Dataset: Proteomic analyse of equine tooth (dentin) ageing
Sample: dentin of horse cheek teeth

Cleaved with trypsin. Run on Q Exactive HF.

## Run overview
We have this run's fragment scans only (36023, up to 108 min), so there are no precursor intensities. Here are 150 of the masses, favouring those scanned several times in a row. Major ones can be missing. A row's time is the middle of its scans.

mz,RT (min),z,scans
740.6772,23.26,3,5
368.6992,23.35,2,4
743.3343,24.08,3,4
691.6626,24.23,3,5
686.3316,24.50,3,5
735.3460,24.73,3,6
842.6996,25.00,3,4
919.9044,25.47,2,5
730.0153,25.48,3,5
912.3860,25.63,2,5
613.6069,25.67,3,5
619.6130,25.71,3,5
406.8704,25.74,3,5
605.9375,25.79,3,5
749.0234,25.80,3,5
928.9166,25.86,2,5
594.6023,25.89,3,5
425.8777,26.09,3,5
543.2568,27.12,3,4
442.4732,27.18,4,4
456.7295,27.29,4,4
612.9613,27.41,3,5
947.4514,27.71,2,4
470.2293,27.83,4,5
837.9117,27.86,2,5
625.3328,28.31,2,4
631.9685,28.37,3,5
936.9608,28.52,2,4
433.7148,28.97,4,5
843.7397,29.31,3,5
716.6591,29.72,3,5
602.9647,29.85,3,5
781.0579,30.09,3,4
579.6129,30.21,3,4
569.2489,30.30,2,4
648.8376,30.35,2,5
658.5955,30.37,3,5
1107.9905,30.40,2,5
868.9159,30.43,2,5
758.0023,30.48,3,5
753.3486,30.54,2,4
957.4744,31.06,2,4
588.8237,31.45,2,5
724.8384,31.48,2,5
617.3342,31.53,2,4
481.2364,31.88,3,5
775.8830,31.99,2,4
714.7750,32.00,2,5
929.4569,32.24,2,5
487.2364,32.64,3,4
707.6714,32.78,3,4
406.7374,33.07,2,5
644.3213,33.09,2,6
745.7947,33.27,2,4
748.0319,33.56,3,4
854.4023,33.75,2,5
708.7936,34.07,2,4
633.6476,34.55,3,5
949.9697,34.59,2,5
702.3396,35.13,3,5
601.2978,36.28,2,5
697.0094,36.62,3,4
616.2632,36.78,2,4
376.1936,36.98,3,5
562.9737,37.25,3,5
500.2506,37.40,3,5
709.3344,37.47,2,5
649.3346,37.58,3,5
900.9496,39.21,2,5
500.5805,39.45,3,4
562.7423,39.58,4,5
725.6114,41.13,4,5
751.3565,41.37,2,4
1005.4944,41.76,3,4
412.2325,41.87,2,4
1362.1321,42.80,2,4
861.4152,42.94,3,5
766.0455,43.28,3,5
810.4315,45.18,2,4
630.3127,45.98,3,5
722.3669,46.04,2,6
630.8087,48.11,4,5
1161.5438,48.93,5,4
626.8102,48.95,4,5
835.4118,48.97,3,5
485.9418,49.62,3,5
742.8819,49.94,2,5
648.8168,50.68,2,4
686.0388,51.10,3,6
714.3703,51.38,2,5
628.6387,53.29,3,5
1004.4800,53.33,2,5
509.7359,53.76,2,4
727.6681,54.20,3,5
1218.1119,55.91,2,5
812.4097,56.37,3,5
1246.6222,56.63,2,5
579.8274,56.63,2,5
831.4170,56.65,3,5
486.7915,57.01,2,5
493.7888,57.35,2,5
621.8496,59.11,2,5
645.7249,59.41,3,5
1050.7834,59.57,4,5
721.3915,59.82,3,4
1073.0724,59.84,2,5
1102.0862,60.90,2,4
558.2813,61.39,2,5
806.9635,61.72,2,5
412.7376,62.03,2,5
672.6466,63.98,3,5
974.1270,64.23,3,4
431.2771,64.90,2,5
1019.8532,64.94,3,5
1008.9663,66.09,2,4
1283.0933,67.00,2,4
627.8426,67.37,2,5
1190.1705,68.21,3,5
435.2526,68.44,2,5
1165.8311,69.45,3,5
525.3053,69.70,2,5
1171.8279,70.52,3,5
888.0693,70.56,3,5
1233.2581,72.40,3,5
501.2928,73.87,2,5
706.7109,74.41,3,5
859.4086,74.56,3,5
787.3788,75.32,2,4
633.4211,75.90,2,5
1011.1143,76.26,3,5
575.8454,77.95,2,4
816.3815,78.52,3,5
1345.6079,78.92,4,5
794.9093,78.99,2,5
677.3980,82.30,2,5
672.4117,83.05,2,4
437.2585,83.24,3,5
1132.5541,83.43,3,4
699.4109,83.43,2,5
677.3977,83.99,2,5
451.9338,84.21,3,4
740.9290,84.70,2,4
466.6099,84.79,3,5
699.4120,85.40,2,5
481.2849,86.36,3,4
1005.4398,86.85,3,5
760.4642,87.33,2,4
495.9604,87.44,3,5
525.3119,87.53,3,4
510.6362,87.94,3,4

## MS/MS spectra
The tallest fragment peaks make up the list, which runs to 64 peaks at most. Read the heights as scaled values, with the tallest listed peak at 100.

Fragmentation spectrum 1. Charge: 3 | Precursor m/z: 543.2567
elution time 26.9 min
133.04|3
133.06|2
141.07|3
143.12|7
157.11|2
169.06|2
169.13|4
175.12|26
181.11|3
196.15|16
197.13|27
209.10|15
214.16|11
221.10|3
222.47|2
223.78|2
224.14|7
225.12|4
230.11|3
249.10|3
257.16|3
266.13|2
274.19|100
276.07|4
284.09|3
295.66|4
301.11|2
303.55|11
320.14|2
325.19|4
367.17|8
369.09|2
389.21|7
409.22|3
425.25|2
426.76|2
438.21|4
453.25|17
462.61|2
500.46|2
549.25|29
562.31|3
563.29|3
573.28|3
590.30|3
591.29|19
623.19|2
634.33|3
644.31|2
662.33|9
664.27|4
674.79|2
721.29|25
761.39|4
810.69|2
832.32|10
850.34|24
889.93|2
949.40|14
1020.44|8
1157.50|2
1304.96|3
Plausible peptides:
  QLTQHAVEGDC(cam)DVR, 99%
Protein: Alpha-2-HS-glycoprotein (AHSG, A0A5F5Q0V8)
Annotated peaks:
  274.19 y2
  549.25 y4
  175.12 y1
  721.29 y6
  850.34 y7
  591.29 b5-NH3
  453.25 b4-H2O
  209.10 internal HA
  949.40 y8
  214.16 a2
  832.32 y7-H2O
  662.33 b6-NH3
  1020.44 y9
  367.17 internal TQH
  224.14 b2-H2O
  389.21 y3
  276.07 internal DC(cam)
  664.27 y5
  761.39 b7-NH3
  325.19 b3-H2O
  295.66 b5-H2O 2+
  225.12 b2-NH3
  438.21 internal TQHA
  590.30 b5-H2O
  230.11 internal TQ
  181.11 internal HA-CO
  257.16 y2-NH3
  133.04 immonium C(cam)
  266.13 internal QH
  1157.50 y10
  157.11 y1-H2O

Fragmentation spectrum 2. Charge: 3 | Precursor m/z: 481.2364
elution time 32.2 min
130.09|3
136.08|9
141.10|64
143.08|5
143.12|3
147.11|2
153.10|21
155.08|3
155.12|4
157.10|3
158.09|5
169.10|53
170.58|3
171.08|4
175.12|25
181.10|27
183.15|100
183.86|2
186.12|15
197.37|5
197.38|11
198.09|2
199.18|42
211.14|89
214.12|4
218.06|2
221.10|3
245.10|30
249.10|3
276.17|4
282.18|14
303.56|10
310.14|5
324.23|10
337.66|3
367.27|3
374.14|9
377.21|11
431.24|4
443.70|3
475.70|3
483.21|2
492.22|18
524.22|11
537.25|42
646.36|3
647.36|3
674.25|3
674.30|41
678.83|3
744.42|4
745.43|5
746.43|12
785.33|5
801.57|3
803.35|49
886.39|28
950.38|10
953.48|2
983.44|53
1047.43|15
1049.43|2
Plausible peptides:
  APLIPM(ox)EHC(cam)TTR, 99%
Protein: SPARC (SPARC, F7APH4)
Annotated peaks:
  141.10 a2
  983.44 y8-CH4SO
  169.10 b2
  803.35 y6
  537.25 y4
  674.30 y5
  886.39 y7-CH4SO
  175.12 y1
  492.22 y8-CH4SO 2+
  1047.43 y8
  282.18 b3
  524.22 y8 2+
  377.21 y3
  950.38 y7
  324.23 internal PLI
  374.14 internal PM(ox)E
  158.09 y1-NH3
  785.33 y6-H2O
  276.17 y2
  443.70 y7-CH4SO 2+
  475.70 y7 2+
  337.66 y5 2+

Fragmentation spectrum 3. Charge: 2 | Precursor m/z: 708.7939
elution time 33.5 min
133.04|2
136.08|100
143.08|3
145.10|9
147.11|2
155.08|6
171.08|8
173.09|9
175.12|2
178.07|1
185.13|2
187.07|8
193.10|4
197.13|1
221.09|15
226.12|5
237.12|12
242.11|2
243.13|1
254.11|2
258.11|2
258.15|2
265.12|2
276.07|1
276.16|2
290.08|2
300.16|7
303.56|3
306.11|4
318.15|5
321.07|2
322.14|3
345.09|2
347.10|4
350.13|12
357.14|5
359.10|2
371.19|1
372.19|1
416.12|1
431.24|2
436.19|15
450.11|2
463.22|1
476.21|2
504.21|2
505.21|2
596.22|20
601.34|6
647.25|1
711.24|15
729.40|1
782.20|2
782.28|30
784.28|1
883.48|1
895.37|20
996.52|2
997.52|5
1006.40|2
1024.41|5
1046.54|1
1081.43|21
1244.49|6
Plausible peptides:
  ATYGELADC(cam)C(cam)EK, 99%
Protein: Albumin (ALB, P35747)
Annotated peaks:
  136.08 immonium Y
  782.28 y6
  1081.43 y9
  895.37 y7
  596.22 y4
  711.24 y5
  221.09 internal YG
  436.19 y3
  350.13 internal YGE
  237.12 internal TY-CO
  145.10 a2
  173.09 b2
  187.07 internal GE
  300.16 internal GEL
  1244.49 y10
  155.08 b2-H2O
  318.15 b3-H2O
  1024.41 y8
  193.10 internal YG-CO
  347.10 internal ADC(cam)
  322.14 internal TYG
  133.04 immonium C(cam)
  276.16 y2
  265.12 internal TY
  290.08 internal C(cam)E
  321.07 internal C(cam)C(cam)
  258.15 y2-H2O
  504.21 b5-H2O
  147.11 y1
  450.11 internal C(cam)C(cam)E
  1006.40 y8-H2O
  185.13 internal LA
  276.07 internal DC(cam)
  371.19 internal GELA
  243.13 internal EL
  463.22 internal YGEL

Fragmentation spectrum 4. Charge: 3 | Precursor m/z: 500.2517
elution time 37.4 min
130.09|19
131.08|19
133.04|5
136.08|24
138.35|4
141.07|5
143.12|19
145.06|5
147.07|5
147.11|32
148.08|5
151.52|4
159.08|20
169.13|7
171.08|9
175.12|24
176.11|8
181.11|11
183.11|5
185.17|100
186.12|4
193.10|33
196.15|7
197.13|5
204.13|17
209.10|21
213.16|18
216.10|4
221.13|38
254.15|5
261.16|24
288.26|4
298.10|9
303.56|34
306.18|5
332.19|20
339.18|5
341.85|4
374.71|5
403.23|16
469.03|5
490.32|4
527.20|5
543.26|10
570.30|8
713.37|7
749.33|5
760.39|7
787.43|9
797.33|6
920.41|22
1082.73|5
Plausible peptides:
  VLSAAHC(cam)LEDAAGGK, 99%
Protein: Complement factor D (A0A3Q2LBP6)
Annotated peaks:
  185.17 a2
  147.11 y1
  261.16 y3
  920.41 y9
  209.10 internal AH
  332.19 y4
  159.08 internal SA
  131.08 y3 2+
  130.09 y1-NH3
  213.16 b2
  204.13 y2
  403.23 y5
  181.11 internal AH-CO
  298.10 internal HC(cam)
  760.39 y8
  133.04 immonium C(cam)
  141.07 internal SA-H2O
  186.12 y2-H2O

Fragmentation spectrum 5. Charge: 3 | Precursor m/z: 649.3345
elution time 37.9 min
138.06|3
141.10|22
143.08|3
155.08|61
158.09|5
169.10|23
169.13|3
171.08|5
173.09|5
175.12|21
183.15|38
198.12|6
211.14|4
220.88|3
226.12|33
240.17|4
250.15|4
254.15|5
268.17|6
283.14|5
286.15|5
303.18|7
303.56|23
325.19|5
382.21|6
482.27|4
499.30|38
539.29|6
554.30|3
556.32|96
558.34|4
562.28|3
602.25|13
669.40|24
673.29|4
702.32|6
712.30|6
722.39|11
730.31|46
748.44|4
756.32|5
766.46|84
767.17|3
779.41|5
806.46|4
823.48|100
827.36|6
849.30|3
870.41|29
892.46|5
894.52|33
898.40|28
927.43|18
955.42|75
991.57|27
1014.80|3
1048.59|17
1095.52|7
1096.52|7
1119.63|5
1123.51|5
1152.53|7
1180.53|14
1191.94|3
Plausible peptides:
  SGDRGEAGPAGPAGPIGPVGAR, 99%
Protein: Collagen type I alpha 1 chain (COL1A1, A0A9L0RB71)
Annotated peaks:
  823.48 y9
  556.32 y6
  766.46 y8
  955.42 b11
  155.08 internal GP
  730.31 b8
  183.15 internal PI-CO
  499.30 y5
  894.52 y10
  226.12 internal AGP
  870.41 a10
  898.40 b10
  991.57 y11
  669.40 y7
  169.10 internal PA
  141.10 internal PA-CO
  175.12 y1
  927.43 a11
  1048.59 y12
  1180.53 b14
  602.25 b6
  1152.53 a14
  303.18 y3
  1096.52 a13 iso1
  1095.52 a13
  268.17 internal GPI
  539.29 y6-NH3
  827.36 b9
  712.30 b8-H2O
  702.32 a8
  325.19 internal GPIG
  1123.51 b13
  286.15 y3-NH3
  1119.63 y13
  158.09 y1-NH3
  892.46 y20-H2O 2+
  283.14 internal GPAG
  254.15 internal GPV
  482.27 y5-NH3
  250.15 y5 2+
  673.29 b7
  806.46 y9-NH3
  211.14 internal PI

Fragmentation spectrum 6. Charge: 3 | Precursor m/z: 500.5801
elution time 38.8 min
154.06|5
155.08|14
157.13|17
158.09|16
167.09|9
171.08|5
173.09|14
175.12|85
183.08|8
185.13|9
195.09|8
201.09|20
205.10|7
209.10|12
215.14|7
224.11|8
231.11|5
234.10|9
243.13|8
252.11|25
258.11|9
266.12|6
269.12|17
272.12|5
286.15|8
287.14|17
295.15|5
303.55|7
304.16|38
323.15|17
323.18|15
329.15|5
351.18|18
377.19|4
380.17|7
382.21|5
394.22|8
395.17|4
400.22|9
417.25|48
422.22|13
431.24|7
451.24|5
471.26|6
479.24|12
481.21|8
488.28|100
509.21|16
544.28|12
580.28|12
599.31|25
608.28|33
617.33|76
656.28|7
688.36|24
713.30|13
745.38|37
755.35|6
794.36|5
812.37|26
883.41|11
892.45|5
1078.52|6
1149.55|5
Plausible peptides:
  VGGHAGEFGAEALER, 99%
Protein: a variant or close relative of Hemoglobin subunit alpha (HBA, P01958)
Annotated peaks:
  488.28 y4
  175.12 y1
  617.33 y5
  417.25 y3
  304.16 y2
  745.38 y7
  608.28 b7
  812.37 b9
  599.31 y5-H2O
  252.11 internal GGH
  688.36 y6
  201.09 internal AE
  351.18 b4
  323.15 internal GGHA
  287.14 y2-NH3
  157.13 internal AL-CO
  158.09 y1-NH3
  323.18 a4
  173.09 internal AE-CO
  422.22 b5
  209.10 internal HA
  580.28 a7
  479.24 b6
  883.41 b10
  185.13 internal AL
  258.11 internal AGE
  167.09 internal GH-CO
  400.22 y3-NH3
  394.22 a5
  243.13 internal LE
  195.09 internal GH
  286.15 y2-H2O
  183.08 internal AE-H2O
  205.10 internal FG
  215.14 internal LE-CO
  1078.52 y10
  471.26 y4-NH3
  266.12 internal GHA
  755.35 b8
  272.12 internal AEA
  892.45 y8
  794.36 b9-H2O
  1149.55 y11
  231.11 b6-H2O 2+
  329.15 internal GAEA
  451.24 a6
  395.17 internal HAGE

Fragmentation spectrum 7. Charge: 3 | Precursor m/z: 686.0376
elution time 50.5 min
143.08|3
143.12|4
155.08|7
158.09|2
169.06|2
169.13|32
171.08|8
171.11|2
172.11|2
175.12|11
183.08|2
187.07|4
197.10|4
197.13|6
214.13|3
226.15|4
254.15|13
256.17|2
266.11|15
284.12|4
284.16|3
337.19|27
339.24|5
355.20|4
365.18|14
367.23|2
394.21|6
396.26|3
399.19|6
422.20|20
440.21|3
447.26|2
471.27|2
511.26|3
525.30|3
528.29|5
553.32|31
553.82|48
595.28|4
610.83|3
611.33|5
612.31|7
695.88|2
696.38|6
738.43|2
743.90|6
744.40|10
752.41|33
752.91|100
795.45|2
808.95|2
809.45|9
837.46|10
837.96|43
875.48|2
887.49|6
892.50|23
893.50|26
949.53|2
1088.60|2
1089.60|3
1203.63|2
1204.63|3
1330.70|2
Plausible peptides:
  EGPVGLP(ox)GIDGRPGPIGPAGAR, 75%
Protein: Collagen type I alpha 2 chain (COL1A2, F6RTI8), if the peptide is right
Annotated peaks:
  752.41 y16 2+
  553.32 y12 2+
  893.50 y10 iso1
  892.50 y10
  422.20 b5-H2O
  266.11 b3-H2O
  365.18 b4-H2O
  254.15 internal GPV
  175.12 y1
  744.40 y16-NH3 2+ iso1
  837.46 y18 2+
  612.31 internal P(ox)GIDGR
  743.90 y16-NH3 2+
  399.19 internal P(ox)GID
  528.29 y6
  284.12 b3
  187.07 b2
  1204.63 y13-NH3 iso1
  440.21 b5
  284.16 internal GLP(ox)
  610.83 y13 2+
  511.26 y6-NH3
  158.09 y1-NH3
  1203.63 y13-NH3
  471.27 y5
  738.43 y8
  808.95 y17 2+
  1088.60 y12-NH3
  169.06 b2-H2O
  367.23 internal PVGL
  695.88 y15 2+
  875.48 y10-NH3
  795.45 y9

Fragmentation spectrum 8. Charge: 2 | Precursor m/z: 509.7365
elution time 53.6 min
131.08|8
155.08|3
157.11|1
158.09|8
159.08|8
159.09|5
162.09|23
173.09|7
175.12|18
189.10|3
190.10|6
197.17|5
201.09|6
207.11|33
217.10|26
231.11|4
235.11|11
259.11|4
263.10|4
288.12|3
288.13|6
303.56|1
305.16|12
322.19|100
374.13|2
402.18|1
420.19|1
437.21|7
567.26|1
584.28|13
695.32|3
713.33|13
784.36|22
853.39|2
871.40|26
Plausible peptides:
  FSAEFDFR, 99%
Protein: Vitamin K-dependent protein S (PROS1, A0A3Q2HAN3)
Annotated peaks:
  322.19 y2
  207.11 a2
  871.40 y7
  217.10 b2-H2O
  784.36 y6
  175.12 y1
  713.33 y5
  584.28 y4
  305.16 y2-NH3
  235.11 b2
  158.09 y1-NH3
  159.08 internal SA
  131.08 internal SA-CO
  173.09 internal AE-CO
  437.21 y3
  288.13 b3-H2O
  201.09 internal AE
  263.10 internal FD
  288.12 internal SAE
  695.32 y5-H2O
  853.39 y7-H2O
  567.26 y4-NH3
  420.19 y3-NH3
  157.11 y1-H2O

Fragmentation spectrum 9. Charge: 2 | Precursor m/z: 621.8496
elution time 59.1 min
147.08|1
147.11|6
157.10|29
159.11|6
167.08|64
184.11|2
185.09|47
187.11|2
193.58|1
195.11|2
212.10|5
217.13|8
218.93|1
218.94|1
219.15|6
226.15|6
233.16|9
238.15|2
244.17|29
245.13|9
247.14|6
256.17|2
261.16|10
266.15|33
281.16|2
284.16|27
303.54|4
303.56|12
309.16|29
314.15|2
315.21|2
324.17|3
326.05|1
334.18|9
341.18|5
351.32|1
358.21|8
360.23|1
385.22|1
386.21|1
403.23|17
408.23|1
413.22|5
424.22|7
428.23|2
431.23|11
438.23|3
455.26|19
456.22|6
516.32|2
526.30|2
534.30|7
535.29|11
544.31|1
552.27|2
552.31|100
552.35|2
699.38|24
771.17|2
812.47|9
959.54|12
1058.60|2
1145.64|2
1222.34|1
Plausible peptides:
  PSVFIFPPNPK, 99%
Protein: Immunoglobulin gamma 1 heavy chain constant region (IGHC1, Q95M34)
Annotated peaks:
  552.31 y5
  167.08 b2-H2O
  185.09 b2
  266.15 b3-H2O
  157.10 a2
  309.16 internal PPN
  244.17 y2
  284.16 b3
  699.38 y6
  455.26 y4
  403.23 a4
  959.54 y8
  431.23 b4
  535.29 y5-NH3
  261.16 internal FI
  812.47 y7
  233.16 internal FI-CO
  334.18 internal SVF
  245.13 internal FP
  217.13 internal FP-CO
  358.21 y3
  219.15 internal VF-CO
  247.14 internal VF
  159.11 internal SV-CO
  147.11 y1
  456.22 internal FPPN
  226.15 y2-H2O
  212.10 internal PN
  413.22 b4-H2O
  341.18 y3-NH3
  438.23 y4-NH3
  1058.60 y9
  187.11 internal SV
  256.17 a3
  1145.64 y10
  195.11 internal PP
  184.11 internal PN-CO
  516.32 a5
  526.30 b5-H2O
  408.23 internal FIF
  544.31 b5
  360.23 internal VFI

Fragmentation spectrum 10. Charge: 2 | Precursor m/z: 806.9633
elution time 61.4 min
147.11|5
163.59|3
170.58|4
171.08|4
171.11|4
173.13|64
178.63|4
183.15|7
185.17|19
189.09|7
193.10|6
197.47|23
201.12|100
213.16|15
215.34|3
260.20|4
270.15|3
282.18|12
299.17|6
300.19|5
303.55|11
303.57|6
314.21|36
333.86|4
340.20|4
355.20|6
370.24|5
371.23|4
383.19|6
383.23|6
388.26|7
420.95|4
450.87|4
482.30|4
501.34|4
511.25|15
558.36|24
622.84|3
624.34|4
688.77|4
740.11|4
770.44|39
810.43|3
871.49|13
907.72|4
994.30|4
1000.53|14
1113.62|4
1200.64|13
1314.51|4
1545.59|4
Plausible peptides:
  TVIVSIETPDGIQIK, 99%
Protein: Complement C3 (C3, A0A9L0RG95)
Annotated peaks:
  201.12 b2
  173.13 a2
  770.44 y7
  314.21 b3
  558.36 y5
  185.17 internal VI-CO
  511.25 internal PDGIQ
  213.16 internal VI
  1000.53 y9
  1200.64 y11
  871.49 y8
  282.18 internal IVS-H2O
  388.26 y3
  299.17 internal GIQ
  383.19 internal PDGI
  300.19 internal IVS
  370.24 y3-H2O
  147.11 y1
  1113.62 y10
  371.23 y3-NH3
  171.11 internal GI
  624.34 internal PDGIQI
  260.20 y2
  501.34 y4
  482.30 b5-H2O

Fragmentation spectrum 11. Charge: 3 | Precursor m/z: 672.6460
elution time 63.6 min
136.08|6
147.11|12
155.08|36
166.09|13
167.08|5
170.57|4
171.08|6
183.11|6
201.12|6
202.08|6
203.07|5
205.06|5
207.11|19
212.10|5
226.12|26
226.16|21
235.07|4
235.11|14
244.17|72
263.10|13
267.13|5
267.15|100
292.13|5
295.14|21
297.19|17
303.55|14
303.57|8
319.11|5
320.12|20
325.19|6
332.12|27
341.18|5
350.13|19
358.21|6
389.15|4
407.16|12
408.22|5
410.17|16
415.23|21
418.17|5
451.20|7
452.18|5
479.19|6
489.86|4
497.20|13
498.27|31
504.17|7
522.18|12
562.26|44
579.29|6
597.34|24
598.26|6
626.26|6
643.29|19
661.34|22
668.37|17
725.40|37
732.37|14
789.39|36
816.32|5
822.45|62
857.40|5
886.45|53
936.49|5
Plausible peptides:
  FFDSFGDLSNPGAVM(ox)GNPK, 99%
Protein: Hemoglobin subunit beta (HBB, P02062) (or a close relative)
Annotated peaks:
  267.15 a2
  244.17 y2
  822.45 y9-CH4SO
  886.45 y9
  562.26 y5
  725.40 y8-CH4SO
  789.39 y8
  155.08 internal PG
  498.27 y5-CH4SO
  332.12 internal FDS-H2O
  226.12 internal PGA
  597.34 y6-CH4SO
  661.34 y6
  295.14 b2
  226.16 y2-H2O
  415.23 y4
  320.12 internal FGD
  207.11 internal SF-CO
  350.13 internal FDS
  668.37 y7-CH4SO
  410.17 b3
  732.37 y7
  235.11 internal SF
  263.10 internal FD
  497.20 b4
  147.11 y1
  407.16 internal DSFG
  201.12 internal LS
  479.19 b4-H2O
  183.11 internal LS-H2O
  358.21 y3
  325.19 internal PGAV
  626.26 b5-H2O
  202.08 internal SN
  418.17 internal VM(ox)GN
  212.10 internal NP
  292.13 internal SFG
  203.07 internal DS
  816.32 b7
  936.49 y10-CH4SO
  205.06 internal M(ox)G
  341.18 y3-NH3
  319.11 internal M(ox)GN

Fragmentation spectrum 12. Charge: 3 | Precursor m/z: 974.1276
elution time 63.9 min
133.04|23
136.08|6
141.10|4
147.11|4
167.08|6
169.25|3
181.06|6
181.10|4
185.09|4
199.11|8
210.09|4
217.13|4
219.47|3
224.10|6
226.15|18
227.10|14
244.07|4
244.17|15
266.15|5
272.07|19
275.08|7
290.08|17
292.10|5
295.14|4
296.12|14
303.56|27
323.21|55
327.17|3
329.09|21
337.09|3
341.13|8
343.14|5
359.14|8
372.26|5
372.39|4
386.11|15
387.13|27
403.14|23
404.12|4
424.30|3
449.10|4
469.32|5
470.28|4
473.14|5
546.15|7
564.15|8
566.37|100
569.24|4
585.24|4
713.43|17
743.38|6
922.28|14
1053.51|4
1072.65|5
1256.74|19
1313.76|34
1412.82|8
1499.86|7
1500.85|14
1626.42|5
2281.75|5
Plausible peptides:
  EC(cam)GGC(cam)PTC(cam)PEC(cam)LSVGPSVFIFPPKPK, 99%
Protein: a variant or close relative of Immunoglobulin heavy constant mu (IGHM, A0A5F5PLA4)
Annotated peaks:
  566.37 y5
  323.21 internal PPK
  1313.76 y12
  387.13 internal C(cam)PE
  133.04 immonium C(cam)
  329.09 b3-H2O
  272.07 b2-H2O
  1256.74 y11
  226.15 y2-H2O
  713.43 y6
  290.08 b2
  244.17 y2
  386.11 b4-H2O
  227.10 internal PE
  922.28 b8
  199.11 internal PT
  341.13 internal C(cam)PT-H2O
  359.14 internal C(cam)PT
  564.15 b5
  1412.82 y13
  546.15 b5-H2O
  1499.86 y14
  275.08 internal C(cam)GG
  167.08 internal PS-H2O
  469.32 y4
  1072.65 y9
  372.26 y3
  181.10 internal PT-H2O
  147.11 y1
  404.12 b4
  470.28 internal FPPK
  185.09 internal PS

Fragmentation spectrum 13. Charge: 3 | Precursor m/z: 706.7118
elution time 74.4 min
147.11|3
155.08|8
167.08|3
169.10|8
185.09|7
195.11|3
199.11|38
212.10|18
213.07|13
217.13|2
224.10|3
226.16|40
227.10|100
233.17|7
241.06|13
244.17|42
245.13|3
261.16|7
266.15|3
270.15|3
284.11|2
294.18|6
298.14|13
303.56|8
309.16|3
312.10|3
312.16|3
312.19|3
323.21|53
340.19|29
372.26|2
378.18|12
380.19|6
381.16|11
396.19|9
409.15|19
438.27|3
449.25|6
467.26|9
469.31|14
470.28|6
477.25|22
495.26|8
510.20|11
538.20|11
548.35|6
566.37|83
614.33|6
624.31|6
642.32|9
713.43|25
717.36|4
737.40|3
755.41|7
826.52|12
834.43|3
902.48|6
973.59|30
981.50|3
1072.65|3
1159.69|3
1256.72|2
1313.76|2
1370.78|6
Plausible peptides:
  C(pyrocam)PAPELPGGPSVFIFPPKPK, 75%
Protein: Immunoglobulin heavy constant mu (IGHM, H9GZQ9), if the peptide is right
Annotated peaks:
  566.37 y5
  323.21 internal PPK
  244.17 y2
  226.16 y2-H2O
  973.59 y8
  340.19 internal PEL
  713.43 y6
  409.15 b4
  212.10 internal PGG
  469.31 y4
  241.06 b2
  213.07 a2
  298.14 internal APE
  826.52 y7
  381.16 a4
  538.20 b5
  510.20 a5
  396.19 internal PGGPS
  495.26 internal PGGPSV
  470.28 internal FPPK
  1370.78 y13
  312.10 b3
  266.15 internal PAP
  1072.65 y9
  147.11 y1
  1159.69 y10
  309.16 internal PGGP
  284.11 a3
  1313.76 y12
  372.26 y3

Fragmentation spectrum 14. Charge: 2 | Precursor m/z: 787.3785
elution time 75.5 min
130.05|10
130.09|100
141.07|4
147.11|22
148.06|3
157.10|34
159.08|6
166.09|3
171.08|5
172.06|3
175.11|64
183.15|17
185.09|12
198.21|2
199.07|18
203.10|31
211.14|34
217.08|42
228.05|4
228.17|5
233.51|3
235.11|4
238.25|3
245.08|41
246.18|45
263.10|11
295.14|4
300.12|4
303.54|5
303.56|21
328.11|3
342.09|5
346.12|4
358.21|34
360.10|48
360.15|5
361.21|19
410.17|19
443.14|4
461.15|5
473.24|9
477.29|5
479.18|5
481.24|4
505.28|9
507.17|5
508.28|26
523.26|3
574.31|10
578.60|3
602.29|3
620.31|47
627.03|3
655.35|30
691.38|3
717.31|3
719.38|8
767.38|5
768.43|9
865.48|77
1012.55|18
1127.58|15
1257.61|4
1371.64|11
Plausible peptides:
  TTDEDFPLFFDVK, 99%
Protein: Prothrombin (F2, F7BFJ1)
Annotated peaks:
  130.09 y1-NH3
  865.48 y7
  175.11 a2
  360.10 internal DED
  620.31 internal PLFFD
  246.18 y2
  217.08 internal TD
  245.08 internal DE
  211.14 internal PL
  358.21 internal FPL
  203.10 b2
  655.35 y5
  508.28 y4
  147.11 y1
  410.17 internal FFD
  361.21 y3
  1012.55 y8
  199.07 internal TD-H2O
  183.15 internal PL-CO
  1127.58 y9
  185.09 b2-H2O
  1371.64 y11
  263.10 internal DF
  473.24 internal DFPL
  768.43 y6
  505.28 internal FPLF
  719.38 internal PLFFDV
  228.17 y2-H2O
  461.15 internal TDED
  507.17 internal DEDF
  342.09 internal DED-H2O
  360.15 internal DFP
  235.11 internal DF-CO
  346.12 internal TDE
  295.14 internal FF
  300.12 b3-H2O
  328.11 internal TDE-H2O
  523.26 internal LFFD

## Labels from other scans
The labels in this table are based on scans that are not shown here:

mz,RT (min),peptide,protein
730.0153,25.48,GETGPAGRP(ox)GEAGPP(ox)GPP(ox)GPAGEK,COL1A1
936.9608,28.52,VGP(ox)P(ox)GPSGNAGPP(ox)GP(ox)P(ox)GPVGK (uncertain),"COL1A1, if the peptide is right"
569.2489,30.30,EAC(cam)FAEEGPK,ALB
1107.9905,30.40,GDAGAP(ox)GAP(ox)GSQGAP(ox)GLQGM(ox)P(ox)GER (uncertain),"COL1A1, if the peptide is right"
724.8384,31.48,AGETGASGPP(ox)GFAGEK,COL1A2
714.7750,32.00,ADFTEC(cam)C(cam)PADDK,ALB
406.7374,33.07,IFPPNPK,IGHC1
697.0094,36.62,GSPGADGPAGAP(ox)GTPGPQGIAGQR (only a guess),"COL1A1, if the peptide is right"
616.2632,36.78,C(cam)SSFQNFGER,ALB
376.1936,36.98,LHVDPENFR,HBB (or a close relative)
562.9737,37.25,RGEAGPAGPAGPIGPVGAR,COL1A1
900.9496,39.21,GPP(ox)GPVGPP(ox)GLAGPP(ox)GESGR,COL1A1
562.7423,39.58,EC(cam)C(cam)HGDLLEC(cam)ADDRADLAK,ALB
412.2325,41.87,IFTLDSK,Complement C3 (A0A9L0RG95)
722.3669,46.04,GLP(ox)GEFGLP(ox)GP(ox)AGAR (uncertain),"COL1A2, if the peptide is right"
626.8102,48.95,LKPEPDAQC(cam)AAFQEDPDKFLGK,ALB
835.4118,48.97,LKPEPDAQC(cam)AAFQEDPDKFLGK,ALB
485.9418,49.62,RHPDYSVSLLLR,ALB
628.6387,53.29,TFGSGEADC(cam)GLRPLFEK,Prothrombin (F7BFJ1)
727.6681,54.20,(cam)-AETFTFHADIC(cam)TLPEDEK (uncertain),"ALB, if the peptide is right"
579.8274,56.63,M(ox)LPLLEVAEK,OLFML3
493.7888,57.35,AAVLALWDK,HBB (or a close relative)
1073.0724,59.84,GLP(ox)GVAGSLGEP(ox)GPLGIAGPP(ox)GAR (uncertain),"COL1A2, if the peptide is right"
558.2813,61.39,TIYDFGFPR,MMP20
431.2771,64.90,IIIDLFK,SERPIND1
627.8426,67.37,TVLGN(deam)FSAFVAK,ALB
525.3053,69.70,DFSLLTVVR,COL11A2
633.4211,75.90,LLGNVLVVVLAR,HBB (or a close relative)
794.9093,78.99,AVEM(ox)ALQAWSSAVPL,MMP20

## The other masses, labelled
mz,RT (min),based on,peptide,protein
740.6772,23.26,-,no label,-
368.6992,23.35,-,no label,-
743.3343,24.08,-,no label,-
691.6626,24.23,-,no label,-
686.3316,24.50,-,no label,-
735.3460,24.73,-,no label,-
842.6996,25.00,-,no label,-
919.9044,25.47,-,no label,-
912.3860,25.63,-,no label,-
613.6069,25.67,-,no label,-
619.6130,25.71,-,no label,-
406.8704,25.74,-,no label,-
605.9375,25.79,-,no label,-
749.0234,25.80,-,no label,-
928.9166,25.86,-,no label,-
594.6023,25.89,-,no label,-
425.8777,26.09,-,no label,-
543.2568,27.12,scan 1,QLTQHAVEGDC(cam)DVR,AHSG
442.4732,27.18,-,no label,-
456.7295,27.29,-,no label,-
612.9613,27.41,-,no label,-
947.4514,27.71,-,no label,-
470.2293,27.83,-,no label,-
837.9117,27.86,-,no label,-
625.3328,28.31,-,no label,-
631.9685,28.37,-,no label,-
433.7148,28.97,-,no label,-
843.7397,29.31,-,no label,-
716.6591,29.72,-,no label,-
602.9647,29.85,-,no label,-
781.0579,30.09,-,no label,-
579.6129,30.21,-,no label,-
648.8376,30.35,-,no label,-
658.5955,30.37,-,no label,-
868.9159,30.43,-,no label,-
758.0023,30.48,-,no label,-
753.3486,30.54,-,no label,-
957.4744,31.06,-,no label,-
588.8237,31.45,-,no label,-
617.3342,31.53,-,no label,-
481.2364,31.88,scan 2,APLIPM(ox)EHC(cam)TTR,SPARC
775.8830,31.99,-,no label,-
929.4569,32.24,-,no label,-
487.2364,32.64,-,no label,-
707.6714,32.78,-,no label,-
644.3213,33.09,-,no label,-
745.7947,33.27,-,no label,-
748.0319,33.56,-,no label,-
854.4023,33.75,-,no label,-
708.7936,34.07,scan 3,ATYGELADC(cam)C(cam)EK,ALB
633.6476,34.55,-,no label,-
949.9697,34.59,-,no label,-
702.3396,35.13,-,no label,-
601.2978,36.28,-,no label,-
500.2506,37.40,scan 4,VLSAAHC(cam)LEDAAGGK,Complement factor D (A0A3Q2LBP6)
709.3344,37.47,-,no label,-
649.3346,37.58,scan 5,SGDRGEAGPAGPAGPIGPVGAR,COL1A1
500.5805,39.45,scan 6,VGGHAGEFGAEALER,a variant or close relative of HBA
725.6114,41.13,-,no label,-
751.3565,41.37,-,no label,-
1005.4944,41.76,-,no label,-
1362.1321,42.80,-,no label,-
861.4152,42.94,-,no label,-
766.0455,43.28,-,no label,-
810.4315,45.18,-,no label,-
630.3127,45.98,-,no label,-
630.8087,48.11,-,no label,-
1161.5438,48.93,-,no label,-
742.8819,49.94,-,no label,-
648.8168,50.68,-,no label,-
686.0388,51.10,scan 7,EGPVGLP(ox)GIDGRPGPIGPAGAR (uncertain),"COL1A2, if the peptide is right"
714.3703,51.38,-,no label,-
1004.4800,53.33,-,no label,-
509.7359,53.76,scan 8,FSAEFDFR,PROS1
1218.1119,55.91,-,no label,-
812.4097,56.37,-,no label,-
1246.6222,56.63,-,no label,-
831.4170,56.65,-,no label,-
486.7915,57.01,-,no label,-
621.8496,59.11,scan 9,PSVFIFPPNPK,IGHC1
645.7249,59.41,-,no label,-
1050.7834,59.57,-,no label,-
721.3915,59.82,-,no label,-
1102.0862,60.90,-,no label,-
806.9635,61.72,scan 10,TVIVSIETPDGIQIK,Complement C3 (A0A9L0RG95)
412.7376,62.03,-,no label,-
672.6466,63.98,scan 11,FFDSFGDLSNPGAVM(ox)GNPK,HBB (or a close relative)
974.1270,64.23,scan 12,EC(cam)GGC(cam)PTC(cam)PEC(cam)LSVGPSVFIFPPKPK,a variant or close relative of IGHM
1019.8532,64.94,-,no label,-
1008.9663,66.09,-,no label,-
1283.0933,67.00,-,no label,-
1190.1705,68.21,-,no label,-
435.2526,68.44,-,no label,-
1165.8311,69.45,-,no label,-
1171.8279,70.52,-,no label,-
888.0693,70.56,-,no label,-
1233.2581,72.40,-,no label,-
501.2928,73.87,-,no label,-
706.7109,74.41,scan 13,C(pyrocam)PAPELPGGPSVFIFPPKPK (uncertain),"IGHM, if the peptide is right"
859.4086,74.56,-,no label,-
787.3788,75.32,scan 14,TTDEDFPLFFDVK,Prothrombin (F7BFJ1)
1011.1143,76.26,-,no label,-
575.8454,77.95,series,"likely a PEG-type polymer or detergent, one of a series with steps of C2H4O",-
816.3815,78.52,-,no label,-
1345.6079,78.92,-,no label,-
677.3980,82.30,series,"likely a PEG-type polymer or detergent, one of a series with steps of C2H4O",-
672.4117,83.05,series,"likely a PEG-type polymer or detergent, one of a series with steps of C2H4O",-
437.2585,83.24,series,"likely a PEG-type polymer or detergent, one of a series with steps of C2H4O",-
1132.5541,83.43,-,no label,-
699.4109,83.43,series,"likely a PEG-type polymer or detergent, one of a series with steps of C2H4O",-
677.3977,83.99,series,"likely a PEG-type polymer or detergent, one of a series with steps of C2H4O",-
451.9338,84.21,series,"likely a PEG-type polymer or detergent, one of a series with steps of C2H4O",-
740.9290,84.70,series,"likely a PEG-type polymer or detergent, one of a series with steps of C2H4O",-
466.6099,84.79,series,"likely a PEG-type polymer or detergent, one of a series with steps of C2H4O",-
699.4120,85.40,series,"likely a PEG-type polymer or detergent, one of a series with steps of C2H4O",-
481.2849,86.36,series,"likely a PEG-type polymer or detergent, one of a series with steps of C2H4O",-
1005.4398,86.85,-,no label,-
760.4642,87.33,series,"likely a PEG-type polymer or detergent, one of a series with steps of C2H4O",-
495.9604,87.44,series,"likely a PEG-type polymer or detergent, one of a series with steps of C2H4O",-
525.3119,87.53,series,"likely a PEG-type polymer or detergent, one of a series with steps of C2H4O",-
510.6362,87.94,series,"likely a PEG-type polymer or detergent, one of a series with steps of C2H4O",-

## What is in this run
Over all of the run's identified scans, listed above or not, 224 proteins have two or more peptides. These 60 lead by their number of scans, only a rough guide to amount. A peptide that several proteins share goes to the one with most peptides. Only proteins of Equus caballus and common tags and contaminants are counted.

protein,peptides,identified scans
"Albumin (ALB, P35747)",134,494
"Collagen type I alpha 1 chain (COL1A1, A0A9L0RB71)",49,258
"Complement C3 (C3, A0A9L0RG95)",83,142
"Collagen type I alpha 2 chain (COL1A2, F6RTI8)",43,110
"Prothrombin (F2, F7BFJ1)",34,93
"Hemoglobin subunit beta (HBB, P02062)",17,86
"Matrix metallopeptidase 20 (MMP20, F7BFH0)",34,71
"SPARC (SPARC, F7APH4)",19,67
"Alpha-2-HS-glycoprotein (AHSG, A0A5F5Q0V8)",25,63
"Serpin family F member 1 (SERPINF1, A0A9L0TIY3)",27,61
"Histidine-rich glycoprotein (hrg, A0A915VF08)",23,60
"Serotransferrin (TF, P27425)",35,54
"Immunoglobulin gamma 1 heavy chain constant region (IGHC1, Q95M34)",16,54
"Keratin, type I cytoskeletal 10 (KRT10, P13645, Homo sapiens), a common contaminant",27,49
"Keratin, type II cytoskeletal 1 (KRT1, P04264, Homo sapiens), a common contaminant",24,46
"Collagen alpha-2(XI) chain (COL11A2, A0A9L0SVZ6)",20,44
"Serpin family D member 1 (SERPIND1, F7BM31)",20,44
"Apolipoprotein A-I (APOA1, A0A9L0RR06)",19,41
"Biglycan (BGN, O46403)",15,40
"Hemoglobin subunit alpha (HBA, P01958)",11,37
"Procollagen C-endopeptidase enhancer (PCOLCE, F6WZ69)",21,35
"Thrombospondin-1 (THBS1, F6YR34)",21,34
"Keratin, type I cytoskeletal 9 (KRT9, P35527, Homo sapiens), a common contaminant",20,33
"Immunoglobulin heavy constant mu (IGHM, H9GZQ9)",20,33
"Collagen alpha-3(VI) chain (COL6A3, A0A5F5PTP6)",20,27
"Trypsin (P00761, Sus scrofa), a common contaminant",8,27
"Vitamin D-binding protein (GC, F6T0P6)",20,26
"Carboxylic ester hydrolase (LOC100050685, A0A9L0SFT5)",18,26
"Spondin-1 (SPON1, A0A9L0RRE8)",16,25
"Olfactomedin like 3 (OLFML3, A0A5F5PWX1)",13,25
"C4a anaphylatoxin (LOC100059239, A0A9L0R7H5)",22,23
"Keratin, type II cytoskeletal 2 epidermal (KRT2, P35908, Homo sapiens), a common contaminant",17,23
"Antithrombin-III (SERPINC1, A0A9L0S3J2)",16,23
"Phosphate regulating endopeptidase X-linked (PHEX, F6ZQA0)",19,22
"Vitamin K-dependent protein C (PROC, A0A5F5PZL5)",13,22
"Clusterin (CLU, Q29482)",12,21
"Slit homolog 3 protein (SLIT3, A0A9L0THH5)",18,20
"Serpin family A member 1 (SERPINA1, A0A5F5PRE7)",17,20
"Immunoglobulin heavy constant mu (IGHM, A0A5F5PLA4)",9,20
"BPI fold containing family A member 2 (BPIFA2, F7DU87)",14,19
"Vitamin K-dependent protein S (PROS1, A0A3Q2HAN3)",14,18
"Peptidyl-prolyl cis-trans isomerase (PPIB, A5YBL8)",9,18
"Complement factor H (CFH, F7E3H8)",16,17
"Collagen type XXII alpha 1 chain (COL22A1, A0A9L0R018)",15,17
"Procollagen-lysine,2-oxoglutarate 5-dioxygenase 1 (PLOD1, A0A9L0T8Q4)",15,15
"Sulfhydryl oxidase (QSOX1, A0A9L0RP87)",13,14
"Protein disulfide-isomerase (P4HB, F7B821)",12,14
"72 kDa type IV collagenase (MMP2, A0A3Q2H348)",9,14
"Alpha-2-macroglobulin (A2M, F6RI47)",13,13
"Apolipoprotein A-IV (APOA4, A0A5F5PEE6)",12,13
"Metalloproteinase inhibitor 1 (TIMP1, O02722)",9,13
"Vimentin (VIM, F7B5C4)",12,12
"Actin, cytoplasmic 1 (ACTB, P60708)",10,12
"Serpin family F member 2 (SERPINF2, A0A9L0TER8)",10,12
"Protein disulfide-isomerase A6 (PDIA6, A0A5F5PFG7)",9,12
Complement factor D (A0A3Q2LBP6),7,12
"Dentin sialophosphoprotein (DSPP, F7BYK3)",6,12
"Keratin, type I cytoskeletal 14 (KRT14, P02533, Homo sapiens), a common contaminant",9,11
"Alpha-1-B glycoprotein (A1BG, F6VJR6)",9,11
"Complement component C9 (C9, P48770)",8,11